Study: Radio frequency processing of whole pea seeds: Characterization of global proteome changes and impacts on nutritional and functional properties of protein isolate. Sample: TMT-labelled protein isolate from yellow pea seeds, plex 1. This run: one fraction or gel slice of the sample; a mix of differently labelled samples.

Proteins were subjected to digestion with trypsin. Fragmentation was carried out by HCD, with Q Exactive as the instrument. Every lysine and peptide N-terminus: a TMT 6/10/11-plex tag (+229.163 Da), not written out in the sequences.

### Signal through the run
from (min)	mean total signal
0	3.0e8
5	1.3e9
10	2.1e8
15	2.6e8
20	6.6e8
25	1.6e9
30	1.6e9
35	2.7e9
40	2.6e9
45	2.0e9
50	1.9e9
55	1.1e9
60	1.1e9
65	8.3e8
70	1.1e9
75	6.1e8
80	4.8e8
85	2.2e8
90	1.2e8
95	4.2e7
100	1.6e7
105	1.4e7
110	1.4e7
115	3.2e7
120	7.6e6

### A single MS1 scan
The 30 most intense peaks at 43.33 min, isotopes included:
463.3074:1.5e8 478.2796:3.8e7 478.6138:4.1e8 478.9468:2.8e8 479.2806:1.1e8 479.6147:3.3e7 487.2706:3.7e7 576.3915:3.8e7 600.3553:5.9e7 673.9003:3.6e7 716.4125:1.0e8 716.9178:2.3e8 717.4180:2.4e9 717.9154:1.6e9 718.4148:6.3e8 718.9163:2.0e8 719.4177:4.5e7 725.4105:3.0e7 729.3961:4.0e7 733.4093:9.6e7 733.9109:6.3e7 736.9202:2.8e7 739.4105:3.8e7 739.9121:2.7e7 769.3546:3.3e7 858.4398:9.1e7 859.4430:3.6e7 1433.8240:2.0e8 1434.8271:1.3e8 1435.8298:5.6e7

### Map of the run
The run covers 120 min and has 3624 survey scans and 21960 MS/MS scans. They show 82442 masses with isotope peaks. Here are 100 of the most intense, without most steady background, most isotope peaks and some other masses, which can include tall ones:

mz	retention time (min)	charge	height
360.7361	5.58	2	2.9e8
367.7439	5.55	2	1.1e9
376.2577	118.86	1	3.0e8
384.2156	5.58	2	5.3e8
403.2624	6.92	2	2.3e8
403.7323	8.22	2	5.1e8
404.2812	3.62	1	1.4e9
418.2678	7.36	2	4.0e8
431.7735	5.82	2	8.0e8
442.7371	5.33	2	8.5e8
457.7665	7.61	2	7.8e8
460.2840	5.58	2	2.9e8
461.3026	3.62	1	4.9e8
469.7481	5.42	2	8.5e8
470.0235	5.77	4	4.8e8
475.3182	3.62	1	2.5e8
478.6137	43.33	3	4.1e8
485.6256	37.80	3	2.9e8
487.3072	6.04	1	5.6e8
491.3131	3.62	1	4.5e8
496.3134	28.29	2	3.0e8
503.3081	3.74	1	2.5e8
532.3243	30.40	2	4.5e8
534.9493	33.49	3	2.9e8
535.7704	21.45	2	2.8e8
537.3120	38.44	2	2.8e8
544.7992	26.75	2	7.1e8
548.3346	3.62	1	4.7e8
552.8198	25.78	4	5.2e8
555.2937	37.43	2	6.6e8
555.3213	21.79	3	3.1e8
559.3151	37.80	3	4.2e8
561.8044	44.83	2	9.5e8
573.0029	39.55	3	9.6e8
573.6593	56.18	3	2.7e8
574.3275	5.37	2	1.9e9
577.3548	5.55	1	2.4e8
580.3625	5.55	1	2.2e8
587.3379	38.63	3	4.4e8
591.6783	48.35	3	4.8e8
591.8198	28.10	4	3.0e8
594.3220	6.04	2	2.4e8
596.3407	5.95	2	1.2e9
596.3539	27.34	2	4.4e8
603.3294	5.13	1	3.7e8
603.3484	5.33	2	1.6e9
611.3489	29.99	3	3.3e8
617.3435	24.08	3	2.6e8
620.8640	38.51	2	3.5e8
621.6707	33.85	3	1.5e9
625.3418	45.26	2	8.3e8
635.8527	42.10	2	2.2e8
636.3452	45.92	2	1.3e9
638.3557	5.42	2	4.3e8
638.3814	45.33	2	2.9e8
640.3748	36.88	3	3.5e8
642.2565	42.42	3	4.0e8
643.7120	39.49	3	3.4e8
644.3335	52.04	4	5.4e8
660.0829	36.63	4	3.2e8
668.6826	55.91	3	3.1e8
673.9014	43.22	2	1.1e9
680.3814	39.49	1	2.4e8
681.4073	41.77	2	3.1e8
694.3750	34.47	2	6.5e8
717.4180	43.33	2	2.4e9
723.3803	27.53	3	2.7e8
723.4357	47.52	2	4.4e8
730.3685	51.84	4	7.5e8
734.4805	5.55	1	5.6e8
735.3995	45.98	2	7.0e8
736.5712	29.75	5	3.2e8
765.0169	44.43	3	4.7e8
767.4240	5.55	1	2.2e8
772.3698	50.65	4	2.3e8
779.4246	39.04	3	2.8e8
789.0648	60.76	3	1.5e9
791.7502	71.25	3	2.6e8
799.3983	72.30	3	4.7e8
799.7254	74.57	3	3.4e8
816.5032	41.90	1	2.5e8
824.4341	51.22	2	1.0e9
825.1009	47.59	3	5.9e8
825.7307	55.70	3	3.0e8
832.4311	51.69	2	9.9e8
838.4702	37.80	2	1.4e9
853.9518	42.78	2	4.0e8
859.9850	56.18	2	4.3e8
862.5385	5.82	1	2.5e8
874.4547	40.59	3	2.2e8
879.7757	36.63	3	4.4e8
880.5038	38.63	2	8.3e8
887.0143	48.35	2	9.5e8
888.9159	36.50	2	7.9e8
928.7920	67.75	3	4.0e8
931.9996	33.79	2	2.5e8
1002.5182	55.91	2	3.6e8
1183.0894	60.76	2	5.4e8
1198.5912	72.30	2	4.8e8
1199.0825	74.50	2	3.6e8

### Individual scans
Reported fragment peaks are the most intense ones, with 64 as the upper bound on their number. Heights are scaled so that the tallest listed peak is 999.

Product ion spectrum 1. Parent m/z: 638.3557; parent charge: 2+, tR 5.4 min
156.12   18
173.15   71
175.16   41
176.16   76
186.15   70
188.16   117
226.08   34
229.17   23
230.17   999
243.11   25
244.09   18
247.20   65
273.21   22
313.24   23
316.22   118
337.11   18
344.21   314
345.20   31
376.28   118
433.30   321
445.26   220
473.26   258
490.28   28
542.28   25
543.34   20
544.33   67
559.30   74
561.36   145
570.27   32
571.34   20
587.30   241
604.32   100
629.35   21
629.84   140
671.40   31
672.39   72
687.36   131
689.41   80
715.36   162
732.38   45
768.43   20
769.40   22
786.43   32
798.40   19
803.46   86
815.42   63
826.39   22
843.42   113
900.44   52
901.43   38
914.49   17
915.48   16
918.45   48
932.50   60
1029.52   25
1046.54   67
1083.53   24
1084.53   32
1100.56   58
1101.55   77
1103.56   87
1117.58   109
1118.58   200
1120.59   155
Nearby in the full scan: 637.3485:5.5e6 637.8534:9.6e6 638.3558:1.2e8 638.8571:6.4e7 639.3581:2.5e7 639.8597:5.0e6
Matched peaks: 376.28 is y1, 433.30 is y2, 561.36 is y3, 689.41 is y4, 803.46 is y5, 932.50 is y6, 344.21 is b1, 473.26 is b2, 587.30 is b3, 715.36 is b4, 843.42 is b5, 900.44 is b6, 543.34 is y3-H2O, 544.33 is y3-NH3, 671.40 is y4-H2O, 672.39 is y4-NH3, 786.43 is y5-NH3, 914.49 is y6-H2O, 915.48 is y6-NH3, 570.27 is b3-NH3, 826.39 is b5-NH3, 316.22 is a1, 445.26 is a2, 559.30 is a3, 687.36 is a4, 815.42 is a5, 629.35 is p-H2O++, 629.84 is p-NH3++, 226.08 is internal EN-H2O, 243.11 is internal NQ, 244.09 is internal EN, 230.17 is tag ion
Best match: NENQQGK
Posterior probability: 99%

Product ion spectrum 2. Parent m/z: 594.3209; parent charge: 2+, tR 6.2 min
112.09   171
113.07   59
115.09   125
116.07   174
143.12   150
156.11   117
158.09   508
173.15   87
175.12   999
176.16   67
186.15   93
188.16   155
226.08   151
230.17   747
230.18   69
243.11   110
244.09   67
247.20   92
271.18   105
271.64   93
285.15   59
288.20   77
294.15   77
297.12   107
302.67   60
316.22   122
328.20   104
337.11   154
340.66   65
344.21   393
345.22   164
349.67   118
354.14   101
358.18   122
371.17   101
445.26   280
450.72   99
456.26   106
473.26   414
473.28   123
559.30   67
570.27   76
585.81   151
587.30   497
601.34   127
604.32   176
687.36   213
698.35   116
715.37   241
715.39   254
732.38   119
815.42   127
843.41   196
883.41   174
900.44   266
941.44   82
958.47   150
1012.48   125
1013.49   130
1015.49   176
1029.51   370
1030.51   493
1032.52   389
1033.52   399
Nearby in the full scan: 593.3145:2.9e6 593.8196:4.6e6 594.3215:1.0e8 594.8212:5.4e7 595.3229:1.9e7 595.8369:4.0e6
Matched peaks: 175.12 is y1, 288.20 is y2, 345.22 is y3, 473.28 is y4, 601.34 is y5, 715.39 is y6, 344.21 is b1, 473.26 is b2, 587.30 is b3, 843.41 is b5, 900.44 is b6, 158.09 is y1-NH3, 271.18 is y2-NH3, 328.20 is y3-NH3, 456.26 is y4-NH3, 698.35 is y6-NH3, 570.27 is b3-NH3, 883.41 is b6-NH3, 316.22 is a1, 445.26 is a2, 559.30 is a3, 815.42 is a5, 585.81 is p-NH3++, 226.08 is internal EN-H2O, 243.11 is internal NQ, 244.09 is internal EN, 371.17 is internal NQQ, 112.09 is immonium R-NH3, 230.17 is tag ion
Best match: NENQQGLR
Posterior probability: 99%

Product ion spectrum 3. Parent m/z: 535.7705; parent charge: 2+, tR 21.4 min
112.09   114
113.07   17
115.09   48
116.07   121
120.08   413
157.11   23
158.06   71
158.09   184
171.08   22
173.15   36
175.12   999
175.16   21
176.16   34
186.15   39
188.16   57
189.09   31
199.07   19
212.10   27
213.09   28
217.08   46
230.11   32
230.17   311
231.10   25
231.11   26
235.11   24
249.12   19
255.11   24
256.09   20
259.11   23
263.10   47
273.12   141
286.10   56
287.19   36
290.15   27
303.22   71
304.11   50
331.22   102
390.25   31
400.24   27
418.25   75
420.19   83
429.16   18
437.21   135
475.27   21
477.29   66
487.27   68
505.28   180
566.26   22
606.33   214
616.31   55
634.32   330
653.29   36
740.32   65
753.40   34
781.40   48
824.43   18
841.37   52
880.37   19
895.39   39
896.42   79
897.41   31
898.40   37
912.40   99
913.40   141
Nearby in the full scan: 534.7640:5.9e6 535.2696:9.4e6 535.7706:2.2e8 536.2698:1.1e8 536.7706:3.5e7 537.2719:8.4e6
Matched peaks: 175.12 is y1, 290.15 is y2, 437.21 is y3, 566.26 is y4, 653.29 is y5, 740.32 is y6, 331.22 is b1, 418.25 is b2, 505.28 is b3, 634.32 is b4, 781.40 is b5, 896.42 is b6, 157.11 is y1-H2O, 158.09 is y1-NH3, 273.12 is y2-NH3, 420.19 is y3-NH3, 400.24 is b2-H2O, 487.27 is b3-H2O, 616.31 is b4-H2O, 303.22 is a1, 390.25 is a2, 477.29 is a3, 606.33 is a4, 753.40 is a5, 189.09 is internal SE-CO, 199.07 is internal SE-H2O, 217.08 is internal SE, 235.11 is internal FD-CO, 263.10 is internal FD, 286.10 is internal SSE-H2O, 304.11 is internal SSE, 112.09 is immonium R-NH3, 120.08 is immonium F, 230.17 is tag ion
Best match: TSSEFDR
Posterior probability: 99%

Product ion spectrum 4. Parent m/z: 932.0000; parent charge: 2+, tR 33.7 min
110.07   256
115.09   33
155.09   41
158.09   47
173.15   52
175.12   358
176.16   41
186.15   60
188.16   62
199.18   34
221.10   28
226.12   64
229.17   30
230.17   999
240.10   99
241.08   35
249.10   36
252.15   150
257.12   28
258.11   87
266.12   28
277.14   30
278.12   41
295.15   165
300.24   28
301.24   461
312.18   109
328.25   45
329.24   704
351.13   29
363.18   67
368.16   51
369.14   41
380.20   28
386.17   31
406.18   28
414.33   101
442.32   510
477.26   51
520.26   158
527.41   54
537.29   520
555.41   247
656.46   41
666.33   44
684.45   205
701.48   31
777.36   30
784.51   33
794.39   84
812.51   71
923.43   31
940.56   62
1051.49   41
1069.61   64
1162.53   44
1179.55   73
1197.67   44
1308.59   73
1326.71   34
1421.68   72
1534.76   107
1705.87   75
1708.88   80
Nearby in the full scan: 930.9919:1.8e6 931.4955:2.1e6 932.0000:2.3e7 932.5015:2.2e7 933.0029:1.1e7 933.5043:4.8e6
Matched peaks: 175.12 is y1, 312.18 is y2, 537.29 is y4, 666.33 is y5, 794.39 is y6, 923.43 is y7, 1051.49 is y8, 1179.55 is y9, 1308.59 is y10, 1421.68 is y11, 1534.76 is y12, 329.24 is b1, 442.32 is b2, 555.41 is b3, 684.45 is b4, 812.51 is b5, 940.56 is b6, 1069.61 is b7, 1197.67 is b8, 1326.71 is b9, 158.09 is y1-NH3, 295.15 is y2-NH3, 520.26 is y4-NH3, 777.36 is y6-NH3, 1162.53 is y9-NH3, 301.24 is a1, 414.33 is a2, 527.41 is a3, 656.46 is a4, 784.51 is a5, 226.12 is internal PQ, 240.10 is internal EQ-H2O, 257.12 is internal QQ, 258.11 is internal EQ, 266.12 is internal QH, 363.18 is internal PQH, 368.16 is internal EQQ-H2O, 386.17 is internal EQQ, 110.07 is immonium H, 230.17 is tag ion
Best match: VLLEQQEQEPQHR
Posterior probability: 99%

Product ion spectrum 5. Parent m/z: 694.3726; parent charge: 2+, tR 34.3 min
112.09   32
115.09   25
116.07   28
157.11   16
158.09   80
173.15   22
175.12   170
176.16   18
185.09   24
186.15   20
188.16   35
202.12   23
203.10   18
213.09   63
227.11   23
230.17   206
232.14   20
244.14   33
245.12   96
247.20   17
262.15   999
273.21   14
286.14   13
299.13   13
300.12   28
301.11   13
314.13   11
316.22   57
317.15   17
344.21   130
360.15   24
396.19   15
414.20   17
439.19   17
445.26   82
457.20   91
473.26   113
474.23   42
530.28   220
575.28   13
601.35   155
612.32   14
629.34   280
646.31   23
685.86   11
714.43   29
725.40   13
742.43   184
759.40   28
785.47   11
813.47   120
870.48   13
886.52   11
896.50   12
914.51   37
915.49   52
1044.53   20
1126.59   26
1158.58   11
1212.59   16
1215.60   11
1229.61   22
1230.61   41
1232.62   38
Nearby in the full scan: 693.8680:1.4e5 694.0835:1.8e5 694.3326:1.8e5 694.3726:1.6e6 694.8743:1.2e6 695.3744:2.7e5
Matched peaks: 175.12 is y1, 262.15 is y2, 474.23 is y4, 575.28 is y5, 646.31 is y6, 759.40 is y7, 915.49 is y9, 1044.53 is y10, 344.21 is b1, 473.26 is b2, 530.28 is b3, 629.34 is b4, 742.43 is b5, 813.47 is b6, 914.51 is b7, 1126.59 is b9, 157.11 is y1-H2O, 158.09 is y1-NH3, 244.14 is y2-H2O, 245.12 is y2-NH3, 360.15 is y3-NH3, 457.20 is y4-NH3, 612.32 is b4-NH3, 725.40 is b5-NH3, 896.50 is b7-H2O, 316.22 is a1, 445.26 is a2, 601.35 is a4, 714.43 is a5, 785.47 is a6, 886.52 is a7, 685.86 is p-NH3++, 185.09 is internal PD-CO, 213.09 is internal PD, 286.14 is internal EGV, 300.12 is internal PDS, 314.13 is internal TPD, 112.09 is immonium R-NH3, 230.17 is tag ion
Best match: NEGVLATPDSR
Posterior probability: 99%

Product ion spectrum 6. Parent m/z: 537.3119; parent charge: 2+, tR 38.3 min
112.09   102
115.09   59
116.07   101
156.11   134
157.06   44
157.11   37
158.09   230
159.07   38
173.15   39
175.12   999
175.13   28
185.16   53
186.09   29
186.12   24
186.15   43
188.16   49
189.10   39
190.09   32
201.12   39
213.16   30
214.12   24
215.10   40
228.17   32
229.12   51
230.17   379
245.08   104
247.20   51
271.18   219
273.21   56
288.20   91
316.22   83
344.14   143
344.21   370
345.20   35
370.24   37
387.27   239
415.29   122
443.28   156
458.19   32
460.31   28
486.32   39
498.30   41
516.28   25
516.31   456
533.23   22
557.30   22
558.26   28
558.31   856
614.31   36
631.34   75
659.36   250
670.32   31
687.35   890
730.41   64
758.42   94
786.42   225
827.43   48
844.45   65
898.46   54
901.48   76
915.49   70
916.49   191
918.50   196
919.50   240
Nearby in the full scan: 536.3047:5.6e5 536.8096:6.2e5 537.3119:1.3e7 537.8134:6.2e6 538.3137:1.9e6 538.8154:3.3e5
Matched peaks: 175.12 is y1, 288.20 is y2, 387.27 is y3, 516.31 is y4, 631.34 is y5, 730.41 is y6, 344.21 is b1, 443.28 is b2, 558.31 is b3, 687.35 is b4, 786.42 is b5, 157.11 is y1-H2O, 158.09 is y1-NH3, 271.18 is y2-NH3, 370.24 is y3-NH3, 498.30 is y4-H2O, 614.31 is y5-NH3, 670.32 is b4-NH3, 316.22 is a1, 415.29 is a2, 659.36 is a4, 758.42 is a5, 185.16 is internal VL-CO, 201.12 is internal EV-CO, 213.16 is internal VL, 215.10 is internal VD, 229.12 is internal EV, 245.08 is internal DE, 344.14 is internal VDE, 112.09 is immonium R-NH3, 230.17 is tag ion
Best match: NVDEVLR
Posterior probability: 99%

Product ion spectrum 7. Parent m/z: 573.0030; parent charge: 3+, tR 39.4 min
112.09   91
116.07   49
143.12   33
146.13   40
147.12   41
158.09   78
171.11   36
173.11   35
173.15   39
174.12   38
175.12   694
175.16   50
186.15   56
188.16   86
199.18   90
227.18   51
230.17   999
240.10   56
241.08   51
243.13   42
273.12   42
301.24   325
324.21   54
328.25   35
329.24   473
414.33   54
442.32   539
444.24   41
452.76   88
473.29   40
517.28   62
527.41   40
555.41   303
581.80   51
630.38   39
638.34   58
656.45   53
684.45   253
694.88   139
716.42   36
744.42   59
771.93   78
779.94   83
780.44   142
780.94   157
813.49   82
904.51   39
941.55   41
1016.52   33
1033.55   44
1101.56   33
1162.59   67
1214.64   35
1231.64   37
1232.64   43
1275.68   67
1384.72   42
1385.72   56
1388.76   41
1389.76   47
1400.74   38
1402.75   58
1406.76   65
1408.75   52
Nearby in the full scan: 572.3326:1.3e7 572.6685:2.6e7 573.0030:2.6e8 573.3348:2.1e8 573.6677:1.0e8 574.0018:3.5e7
Matched peaks: 175.12 is y1, 324.21 is y3++, 904.51 is y5, 452.76 is y5++, 1033.55 is y6, 517.28 is y6++, 1162.59 is y7, 581.80 is y7++, 1275.68 is y8, 638.34 is y8++, 1388.76 is y9, 694.88 is y9++, 329.24 is b1, 442.32 is b2, 555.41 is b3, 684.45 is b4, 813.49 is b5, 941.55 is b6, 158.09 is y1-NH3, 273.12 is y2-NH3, 630.38 is y3-NH3, 444.24 is y5-NH3++, 1016.52 is y6-NH3, 301.24 is a1, 414.33 is a2, 527.41 is a3, 656.45 is a4, 199.18 is internal LL-CO, 227.18 is internal LL, 243.13 is internal LE, 473.29 is internal KD, 112.09 is immonium R-NH3, 230.17 is tag ion, 1389.76 is y9 M+1
Best match: VLLEEQEKDR
Posterior probability: 99%

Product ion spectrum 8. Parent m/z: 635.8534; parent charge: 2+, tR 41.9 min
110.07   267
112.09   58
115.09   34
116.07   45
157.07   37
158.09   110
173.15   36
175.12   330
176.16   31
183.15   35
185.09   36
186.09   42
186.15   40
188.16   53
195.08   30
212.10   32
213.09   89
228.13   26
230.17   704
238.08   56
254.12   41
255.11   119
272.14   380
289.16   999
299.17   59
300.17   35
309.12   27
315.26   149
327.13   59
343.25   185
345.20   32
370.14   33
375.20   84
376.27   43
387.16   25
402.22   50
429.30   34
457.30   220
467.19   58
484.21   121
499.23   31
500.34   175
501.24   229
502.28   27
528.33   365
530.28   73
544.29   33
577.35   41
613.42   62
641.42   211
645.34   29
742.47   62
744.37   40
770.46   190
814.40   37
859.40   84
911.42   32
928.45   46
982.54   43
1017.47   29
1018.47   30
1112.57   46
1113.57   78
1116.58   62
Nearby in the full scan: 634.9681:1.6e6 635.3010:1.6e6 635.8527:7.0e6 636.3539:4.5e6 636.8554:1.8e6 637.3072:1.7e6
Matched peaks: 175.12 is y1, 289.16 is y2, 501.24 is y4, 814.40 is y7, 928.45 is y8, 343.25 is b1, 457.30 is b2, 528.33 is b3, 641.42 is b4, 770.46 is b5, 982.54 is b7, 158.09 is y1-NH3, 272.14 is y2-NH3, 387.16 is y3-NH3, 484.21 is y4-NH3, 911.42 is y8-NH3, 315.26 is a1, 429.30 is a2, 500.34 is a3, 613.42 is a4, 742.47 is a5, 185.09 is internal PD-CO, 186.09 is internal NA, 213.09 is internal PD, 299.17 is internal NAL, 327.13 is internal PDN, 112.09 is immonium R-NH3, 230.17 is tag ion
Best match: LNALEPDNR
Posterior probability: 99%

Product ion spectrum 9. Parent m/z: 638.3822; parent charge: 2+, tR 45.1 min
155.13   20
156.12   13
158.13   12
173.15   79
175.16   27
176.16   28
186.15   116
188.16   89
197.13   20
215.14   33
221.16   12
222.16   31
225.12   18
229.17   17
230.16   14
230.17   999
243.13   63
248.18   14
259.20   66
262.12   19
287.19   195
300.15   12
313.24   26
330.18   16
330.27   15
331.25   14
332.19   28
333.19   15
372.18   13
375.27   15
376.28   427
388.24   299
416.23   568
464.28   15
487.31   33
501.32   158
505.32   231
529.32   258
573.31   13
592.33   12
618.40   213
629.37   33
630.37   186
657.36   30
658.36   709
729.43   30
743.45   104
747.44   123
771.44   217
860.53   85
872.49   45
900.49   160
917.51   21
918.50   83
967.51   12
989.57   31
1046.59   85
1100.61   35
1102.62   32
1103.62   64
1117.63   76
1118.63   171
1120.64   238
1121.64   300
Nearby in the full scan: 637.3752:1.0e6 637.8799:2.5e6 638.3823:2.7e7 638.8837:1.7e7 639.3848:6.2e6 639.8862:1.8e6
Matched peaks: 376.28 is y1, 505.32 is y2, 618.40 is y3, 747.44 is y4, 860.53 is y5, 989.57 is y6, 287.19 is b1, 416.23 is b2, 529.32 is b3, 658.36 is b4, 771.44 is b5, 900.49 is b6, 487.31 is y2-H2O, 729.43 is y4-H2O, 259.20 is a1, 388.24 is a2, 501.32 is a3, 630.37 is a4, 743.45 is a5, 872.49 is a6, 629.37 is p-H2O++, 215.14 is internal EL-CO, 225.12 is internal EL-H2O, 243.13 is internal EL, 372.18 is internal ELE, 230.17 is tag ion
Best match: GELELEK
Posterior probability: 99%

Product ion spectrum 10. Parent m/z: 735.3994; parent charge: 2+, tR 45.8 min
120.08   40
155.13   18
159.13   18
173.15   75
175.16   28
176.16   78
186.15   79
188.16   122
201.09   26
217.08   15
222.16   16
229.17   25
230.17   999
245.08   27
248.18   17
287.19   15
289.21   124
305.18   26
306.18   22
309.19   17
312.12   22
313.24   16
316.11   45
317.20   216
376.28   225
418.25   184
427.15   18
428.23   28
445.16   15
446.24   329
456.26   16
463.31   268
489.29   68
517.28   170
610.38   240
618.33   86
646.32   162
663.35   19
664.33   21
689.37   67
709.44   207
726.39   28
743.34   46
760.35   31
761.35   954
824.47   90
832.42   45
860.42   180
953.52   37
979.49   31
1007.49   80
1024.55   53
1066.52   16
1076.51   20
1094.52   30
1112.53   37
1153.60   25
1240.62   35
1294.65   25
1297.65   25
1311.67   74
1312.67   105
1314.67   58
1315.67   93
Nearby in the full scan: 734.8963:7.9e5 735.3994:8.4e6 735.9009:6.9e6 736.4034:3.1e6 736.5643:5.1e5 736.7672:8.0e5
Matched peaks: 376.28 is y1, 463.31 is y2, 610.38 is y3, 709.44 is y4, 824.47 is y5, 953.52 is y6, 1024.55 is y7, 1153.60 is y8, 317.20 is b1, 446.24 is b2, 517.28 is b3, 646.32 is b4, 761.35 is b5, 860.42 is b6, 1007.49 is b7, 1094.52 is b8, 428.23 is b2-H2O, 743.34 is b5-H2O, 1076.51 is b8-H2O, 289.21 is a1, 418.25 is a2, 489.29 is a3, 618.33 is a4, 832.42 is a6, 979.49 is a7, 1066.52 is a8, 726.39 is p-H2O++, 201.09 is internal EA, 217.08 is internal ED-CO, 245.08 is internal ED, 316.11 is internal AED, 445.16 is internal EAED, 120.08 is immonium F, 230.17 is tag ion
Best match: SEAEDVFSK
Posterior probability: 99%

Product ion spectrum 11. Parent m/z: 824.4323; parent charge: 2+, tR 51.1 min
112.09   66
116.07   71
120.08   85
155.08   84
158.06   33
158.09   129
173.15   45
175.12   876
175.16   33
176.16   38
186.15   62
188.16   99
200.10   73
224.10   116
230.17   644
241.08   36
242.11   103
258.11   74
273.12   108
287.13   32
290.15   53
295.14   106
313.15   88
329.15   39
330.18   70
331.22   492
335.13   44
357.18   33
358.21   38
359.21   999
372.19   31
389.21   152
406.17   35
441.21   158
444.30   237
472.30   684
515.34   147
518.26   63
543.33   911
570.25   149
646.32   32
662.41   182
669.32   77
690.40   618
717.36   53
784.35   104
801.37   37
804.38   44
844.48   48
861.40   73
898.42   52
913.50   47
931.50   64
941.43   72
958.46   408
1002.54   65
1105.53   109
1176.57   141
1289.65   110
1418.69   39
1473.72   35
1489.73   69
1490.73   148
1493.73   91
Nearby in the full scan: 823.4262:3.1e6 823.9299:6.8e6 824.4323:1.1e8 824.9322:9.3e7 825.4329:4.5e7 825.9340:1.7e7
Matched peaks: 175.12 is y1, 290.15 is y2, 389.21 is y3, 518.26 is y4, 646.32 is y5, 717.36 is y6, 804.38 is y7, 861.40 is y8, 958.46 is y9, 1105.53 is y10, 1176.57 is y11, 1289.65 is y12, 359.21 is b1, 472.30 is b2, 543.33 is b3, 690.40 is b4, 844.48 is b6, 931.50 is b7, 1002.54 is b8, 158.09 is y1-NH3, 273.12 is y2-NH3, 372.19 is y3-NH3, 941.43 is y9-NH3, 913.50 is b7-H2O, 331.22 is a1, 444.30 is a2, 515.34 is a3, 662.41 is a4, 155.08 is internal PG, 200.10 is internal AQ, 224.10 is internal PGS-H2O, 242.11 is internal PGS, 258.11 is internal QE, 287.13 is internal SAQ, 313.15 is internal PGSA, 329.15 is internal AQE, 357.18 is internal QEV, 441.21 is internal PGSAQ, 570.25 is internal PGSAQE, 112.09 is immonium R-NH3, 120.08 is immonium F, 230.17 is tag ion
Best match: ELAFPGSAQEVDR
Posterior probability: 99%

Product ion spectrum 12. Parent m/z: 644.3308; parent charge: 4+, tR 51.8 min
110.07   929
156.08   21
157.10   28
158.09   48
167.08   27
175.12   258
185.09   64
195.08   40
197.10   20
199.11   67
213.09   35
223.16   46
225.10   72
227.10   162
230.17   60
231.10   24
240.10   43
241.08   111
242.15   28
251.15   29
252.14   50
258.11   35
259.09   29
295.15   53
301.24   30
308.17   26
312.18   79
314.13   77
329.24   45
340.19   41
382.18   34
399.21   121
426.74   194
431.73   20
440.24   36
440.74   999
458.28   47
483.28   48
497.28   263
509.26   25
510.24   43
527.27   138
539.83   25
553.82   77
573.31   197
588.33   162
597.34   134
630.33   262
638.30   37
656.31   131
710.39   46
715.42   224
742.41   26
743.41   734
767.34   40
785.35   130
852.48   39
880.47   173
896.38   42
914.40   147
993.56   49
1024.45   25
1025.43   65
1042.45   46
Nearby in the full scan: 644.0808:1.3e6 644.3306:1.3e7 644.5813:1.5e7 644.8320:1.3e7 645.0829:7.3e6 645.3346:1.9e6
Matched peaks: 175.12 is y1, 312.18 is y2, 399.21 is y3, 527.27 is y4, 656.31 is y5, 785.35 is y6, 914.40 is y7, 1042.45 is y8, 329.24 is b1, 458.28 is b2, 573.31 is b3, 630.33 is b4, 743.41 is b5, 880.47 is b6, 440.74 is b6++, 993.56 is b7, 497.28 is b7++, 553.82 is b8++, 597.34 is b9++, 710.39 is b11++, 158.09 is y1-NH3, 295.15 is y2-NH3, 382.18 is y3-NH3, 509.26 is y4-H2O, 510.24 is y4-NH3, 638.30 is y5-H2O, 767.34 is y6-H2O, 896.38 is y7-H2O, 1024.45 is y8-H2O, 1025.43 is y8-NH3, 431.73 is b6-H2O++, 588.33 is b9-H2O++, 301.24 is a1, 715.42 is a5, 852.48 is a6, 157.10 is internal SP-CO, 167.08 is internal SP-H2O, 185.09 is internal SP, 197.10 is internal SH-CO, 199.11 is internal PE-CO, 223.16 is internal LH-CO, 225.10 is internal SH, 227.10 is internal PE, 231.10 is internal EE-CO, 240.10 is internal QE-H2O, 241.08 is internal EE-H2O, 242.15 is internal LQ, 251.15 is internal LH, 258.11 is internal QE, 259.09 is internal EE, 308.17 is internal GLH, 314.13 is internal SPE, 340.19 is internal PEL, 110.07 is immonium H, 230.17 is tag ion
Best match: VEDGLHIISPELQEEEQSHR
Posterior probability: 99%

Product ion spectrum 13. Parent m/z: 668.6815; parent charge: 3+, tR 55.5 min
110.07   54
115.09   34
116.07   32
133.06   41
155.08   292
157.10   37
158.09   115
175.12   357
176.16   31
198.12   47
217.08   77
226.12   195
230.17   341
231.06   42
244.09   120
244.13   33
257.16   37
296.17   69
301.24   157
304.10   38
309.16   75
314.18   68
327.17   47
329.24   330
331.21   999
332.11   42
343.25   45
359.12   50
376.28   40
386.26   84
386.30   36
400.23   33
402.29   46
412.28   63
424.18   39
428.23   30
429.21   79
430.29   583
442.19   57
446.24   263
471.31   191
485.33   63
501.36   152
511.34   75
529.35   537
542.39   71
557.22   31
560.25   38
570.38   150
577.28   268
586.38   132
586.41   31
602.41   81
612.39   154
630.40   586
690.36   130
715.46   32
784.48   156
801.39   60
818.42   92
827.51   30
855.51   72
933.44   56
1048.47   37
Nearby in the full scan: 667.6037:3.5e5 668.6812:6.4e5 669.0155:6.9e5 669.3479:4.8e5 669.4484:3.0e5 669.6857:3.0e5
Matched peaks: 175.12 is y1, 331.21 is y3, 446.24 is y4, 577.28 is y5, 690.36 is y6, 818.42 is y7, 933.44 is y8, 1048.47 is y9, 329.24 is b1, 430.29 is b2, 529.35 is b3, 630.40 is b4, 784.48 is b6, 855.51 is b7, 158.09 is y1-NH3, 257.16 is y2-NH3, 314.18 is y3-NH3, 428.23 is y4-H2O, 429.21 is y4-NH3, 560.25 is y5-NH3, 801.39 is y7-NH3, 412.28 is b2-H2O, 511.34 is b3-H2O, 612.39 is b4-H2O, 301.24 is a1, 402.29 is a2, 501.36 is a3, 602.41 is a4, 827.51 is a7, 155.08 is internal PG, 157.10 is internal GV, 217.08 is internal TD, 226.12 is internal PGA, 231.06 is internal DD, 244.09 is internal DQ, 304.10 is internal MDG, 327.17 is internal TPGA, 332.11 is internal TDD, 359.12 is internal DDQ, 442.19 is internal PGATD, 557.22 is internal PGATDD, 230.17 is tag ion
Best match: VTVTPGATDDQIMDGVR
Posterior probability: 99%

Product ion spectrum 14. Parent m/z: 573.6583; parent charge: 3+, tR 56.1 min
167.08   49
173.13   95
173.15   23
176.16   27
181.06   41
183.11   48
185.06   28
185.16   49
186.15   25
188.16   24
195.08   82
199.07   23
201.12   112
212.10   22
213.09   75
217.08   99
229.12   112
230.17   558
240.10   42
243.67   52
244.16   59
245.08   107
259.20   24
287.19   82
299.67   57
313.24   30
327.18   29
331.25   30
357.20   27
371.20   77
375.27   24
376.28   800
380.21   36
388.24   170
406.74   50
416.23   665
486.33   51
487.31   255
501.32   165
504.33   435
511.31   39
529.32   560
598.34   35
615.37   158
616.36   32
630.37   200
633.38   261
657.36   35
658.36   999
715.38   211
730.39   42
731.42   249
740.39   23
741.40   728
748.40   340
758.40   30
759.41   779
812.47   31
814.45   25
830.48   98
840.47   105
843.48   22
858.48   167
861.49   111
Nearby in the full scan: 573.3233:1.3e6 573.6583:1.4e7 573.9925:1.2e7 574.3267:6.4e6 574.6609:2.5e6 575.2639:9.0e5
Matched peaks: 376.28 is y1, 504.33 is y2, 633.38 is y3, 748.40 is y4, 861.49 is y5, 287.19 is b1, 416.23 is b2, 529.32 is b3, 658.36 is b4, 759.41 is b5, 858.48 is b6, 486.33 is y2-H2O, 487.31 is y2-NH3, 244.16 is y2-NH3++, 615.37 is y3-H2O, 730.39 is y4-H2O, 843.48 is y5-H2O, 511.31 is b3-H2O, 741.40 is b5-H2O, 840.47 is b6-H2O, 259.20 is a1, 388.24 is a2, 501.32 is a3, 630.37 is a4, 731.42 is a5, 830.48 is a6, 173.13 is internal TV-CO, 183.11 is internal TV-H2O, 201.12 is internal TV, 217.08 is internal DE-CO, 229.12 is internal LD, 245.08 is internal DE, 230.17 is tag ion
Best match: GELETVLDEQK
Posterior probability: 99%

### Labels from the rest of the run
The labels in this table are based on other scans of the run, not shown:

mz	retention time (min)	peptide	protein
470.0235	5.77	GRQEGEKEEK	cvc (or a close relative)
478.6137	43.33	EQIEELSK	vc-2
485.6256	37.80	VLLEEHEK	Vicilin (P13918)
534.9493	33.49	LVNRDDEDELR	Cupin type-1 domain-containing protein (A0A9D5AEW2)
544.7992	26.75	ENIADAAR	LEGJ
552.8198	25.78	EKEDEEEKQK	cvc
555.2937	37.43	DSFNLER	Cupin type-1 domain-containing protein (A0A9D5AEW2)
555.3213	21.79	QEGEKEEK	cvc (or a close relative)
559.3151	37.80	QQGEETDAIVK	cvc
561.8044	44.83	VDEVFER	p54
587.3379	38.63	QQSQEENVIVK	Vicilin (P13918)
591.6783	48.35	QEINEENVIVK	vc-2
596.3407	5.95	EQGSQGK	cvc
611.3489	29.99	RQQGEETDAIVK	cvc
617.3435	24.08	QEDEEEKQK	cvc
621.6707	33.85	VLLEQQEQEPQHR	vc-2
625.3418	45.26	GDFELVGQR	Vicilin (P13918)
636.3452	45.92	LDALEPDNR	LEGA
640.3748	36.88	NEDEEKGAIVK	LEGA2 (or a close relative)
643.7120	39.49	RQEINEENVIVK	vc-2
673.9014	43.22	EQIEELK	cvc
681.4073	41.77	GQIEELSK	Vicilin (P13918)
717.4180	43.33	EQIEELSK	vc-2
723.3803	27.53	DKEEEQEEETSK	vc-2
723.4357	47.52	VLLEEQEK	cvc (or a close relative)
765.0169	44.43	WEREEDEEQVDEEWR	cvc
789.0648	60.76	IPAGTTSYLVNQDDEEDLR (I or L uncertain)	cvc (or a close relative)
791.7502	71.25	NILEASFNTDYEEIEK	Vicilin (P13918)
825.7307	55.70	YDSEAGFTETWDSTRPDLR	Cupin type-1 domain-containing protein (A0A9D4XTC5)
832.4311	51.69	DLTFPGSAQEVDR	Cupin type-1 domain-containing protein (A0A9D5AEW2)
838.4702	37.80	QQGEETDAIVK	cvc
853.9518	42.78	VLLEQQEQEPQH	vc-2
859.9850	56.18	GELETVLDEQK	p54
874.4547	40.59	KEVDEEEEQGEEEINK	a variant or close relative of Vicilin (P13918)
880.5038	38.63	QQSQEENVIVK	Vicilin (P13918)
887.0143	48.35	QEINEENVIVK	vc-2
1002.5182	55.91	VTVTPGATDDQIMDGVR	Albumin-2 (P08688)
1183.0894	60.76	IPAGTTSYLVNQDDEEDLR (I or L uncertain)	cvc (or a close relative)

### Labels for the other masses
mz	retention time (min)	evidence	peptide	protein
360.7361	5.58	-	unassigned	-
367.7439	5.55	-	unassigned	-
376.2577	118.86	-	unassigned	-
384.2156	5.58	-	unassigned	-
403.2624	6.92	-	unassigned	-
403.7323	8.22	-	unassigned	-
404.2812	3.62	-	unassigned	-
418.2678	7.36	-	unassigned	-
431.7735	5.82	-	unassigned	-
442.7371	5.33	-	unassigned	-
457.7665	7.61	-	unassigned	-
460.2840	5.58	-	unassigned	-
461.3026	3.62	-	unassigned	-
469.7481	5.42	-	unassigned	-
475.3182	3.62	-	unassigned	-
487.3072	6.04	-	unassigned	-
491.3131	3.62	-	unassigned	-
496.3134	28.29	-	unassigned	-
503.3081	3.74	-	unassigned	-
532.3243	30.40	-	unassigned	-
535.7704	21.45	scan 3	TSSEFDR	LEGJ
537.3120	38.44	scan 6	NVDEVLR	thioredoxin-dependent peroxiredoxin (A0A9D4ZWX1)
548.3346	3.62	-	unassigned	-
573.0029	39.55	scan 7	VLLEEQEKDR	cvc
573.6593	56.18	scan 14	GELETVLDEQK	p54
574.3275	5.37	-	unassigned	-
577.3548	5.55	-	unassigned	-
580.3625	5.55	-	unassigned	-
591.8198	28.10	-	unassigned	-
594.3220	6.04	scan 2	NENQQGLR	Cupin type-1 domain-containing protein (A0A9D5AEW2)
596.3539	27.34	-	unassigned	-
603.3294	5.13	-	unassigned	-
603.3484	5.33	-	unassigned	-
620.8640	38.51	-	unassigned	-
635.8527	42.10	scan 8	LNALEPDNR	LEGA2
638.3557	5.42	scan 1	NENQQGK	Cupin type-1 domain-containing protein (A0A9D4X1R0)
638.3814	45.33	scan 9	GELELEK	Alcohol dehydrogenase 1 (A0A9D5AHH6)
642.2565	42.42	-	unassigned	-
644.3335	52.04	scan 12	VEDGLHIISPELQEEEQSHR	Cupin type-1 domain-containing protein (A0A9D4W4Y0)
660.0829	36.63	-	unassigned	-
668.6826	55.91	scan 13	VTVTPGATDDQIMDGVR	Albumin-2 (P08688)
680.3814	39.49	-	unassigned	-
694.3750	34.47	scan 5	NEGVLATPDSR	Cupin type-1 domain-containing protein (A0A9D4XTC5)
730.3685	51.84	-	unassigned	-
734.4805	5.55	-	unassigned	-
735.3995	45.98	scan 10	SEAEDVFSK	a variant or close relative of Albumin-1 D (P62929)
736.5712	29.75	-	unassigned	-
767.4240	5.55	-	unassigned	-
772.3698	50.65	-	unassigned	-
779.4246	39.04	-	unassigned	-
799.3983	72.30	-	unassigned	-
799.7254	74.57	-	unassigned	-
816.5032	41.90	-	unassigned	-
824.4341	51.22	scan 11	ELAFPGSAQEVDR	Vicilin (P13918)
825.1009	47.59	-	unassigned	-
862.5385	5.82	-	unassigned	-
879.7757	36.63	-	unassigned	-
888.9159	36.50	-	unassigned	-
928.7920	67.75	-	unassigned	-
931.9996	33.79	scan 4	VLLEQQEQEPQHR	vc-2
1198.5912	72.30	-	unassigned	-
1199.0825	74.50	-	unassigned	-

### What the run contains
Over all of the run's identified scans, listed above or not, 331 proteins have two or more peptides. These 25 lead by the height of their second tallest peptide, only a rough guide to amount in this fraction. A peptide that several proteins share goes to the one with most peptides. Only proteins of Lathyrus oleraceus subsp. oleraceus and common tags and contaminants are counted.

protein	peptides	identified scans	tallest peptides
Vicilin 47k (vc-2, D3VNE2)	38	122	2.4e9 1.5e9 9.5e8
Convicilin (cvc, Q9M3X6)	56	174	1.5e9 1.4e9 1.2e9
Vicilin (P13918)	44	114	1.0e9 8.3e8 8.3e8
Cupin type-1 domain-containing protein (KIW84_050650, A0A9D5AEW2)	22	52	9.9e8 6.6e8 2.9e8
p54 protein (p54, O49927)	18	65	9.5e8 4.3e8 2.1e8
Cupin type-1 domain-containing protein (KIW84_032049, A0A9D4XTC5)	23	63	6.5e8 3.0e8 1.1e8
Legumin J (LEGJ, P05692)	30	61	7.1e8 2.8e8 1.4e8
Legumin A2 (LEGA2, P15838)	34	84	3.5e8 2.2e8 1.8e8
Cupin type-1 domain-containing protein (KIW84_056028, A0A9D4X1R0)	12	21	4.3e8 1.9e8 3.3e7
Cupin type-1 domain-containing protein (KIW84_024656, A0A9D5BCZ9)	22	50	1.4e8 1.3e8 8.8e7
Late embryogenesis abundant protein ECP63-like domain-containing protein (KIW84_031478, A0A9D4XRX4)	18	45	1.3e8 1.1e8 1.1e8
Annexin (KIW84_056064, A0A9D4WX61)	13	29	1.3e8 1.1e8 8.1e7
Uncharacterized protein (KIW84_040763, A0A9D5AKI1)	34	72	1.1e8 9.8e7 9.7e7
Albumin-1 D (P62929)	6	12	7.0e8 9.8e7 9.4e6
NADPH-dependent aldehyde reductase 1 (KIW84_040221, A0A9D4X4R2)	7	18	2.0e8 9.1e7 1.9e6
Seed linoleate 9S-lipoxygenase-3 (LOX1.3, P09918)	12	25	1.6e8 8.8e7 8.7e7
Late embryogenesis abundant protein ECP63-like domain-containing protein (KIW84_062107, A0A9D5A5D8)	17	34	9.4e7 7.1e7 5.0e7
Protein disulfide-isomerase (KIW84_052612, A0A9D4WP68)	11	23	7.3e7 7.1e7 5.8e7
Dehydrin (KIW84_011009, A0A9D4YMF5)	9	32	1.3e8 6.3e7 5.5e7
Seed biotin-containing protein SBP65 (SBP65, Q41060)	16	35	1.4e8 6.2e7 4.5e7
Seed linoleate 9S-lipoxygenase-2 (LOX1.2, P14856)	14	32	6.6e7 5.9e7 4.4e7
ABA-responsive protein ABR17 (Q06931)	4	7	4.9e7 4.2e7 1.7e7
Seed biotin-containing protein SBP65 (KIW84_057599, A0A9D4X1H4)	14	26	1.3e8 3.4e7 3.1e7
Convicilin (CVCA, P13915)	9	13	1.0e8 2.9e7 1.3e7
Lipocalin/cytosolic fatty-acid binding domain-containing protein (KIW84_040232, A0A9D4X6Z1)	5	8	4.3e7 2.8e7 6.8e6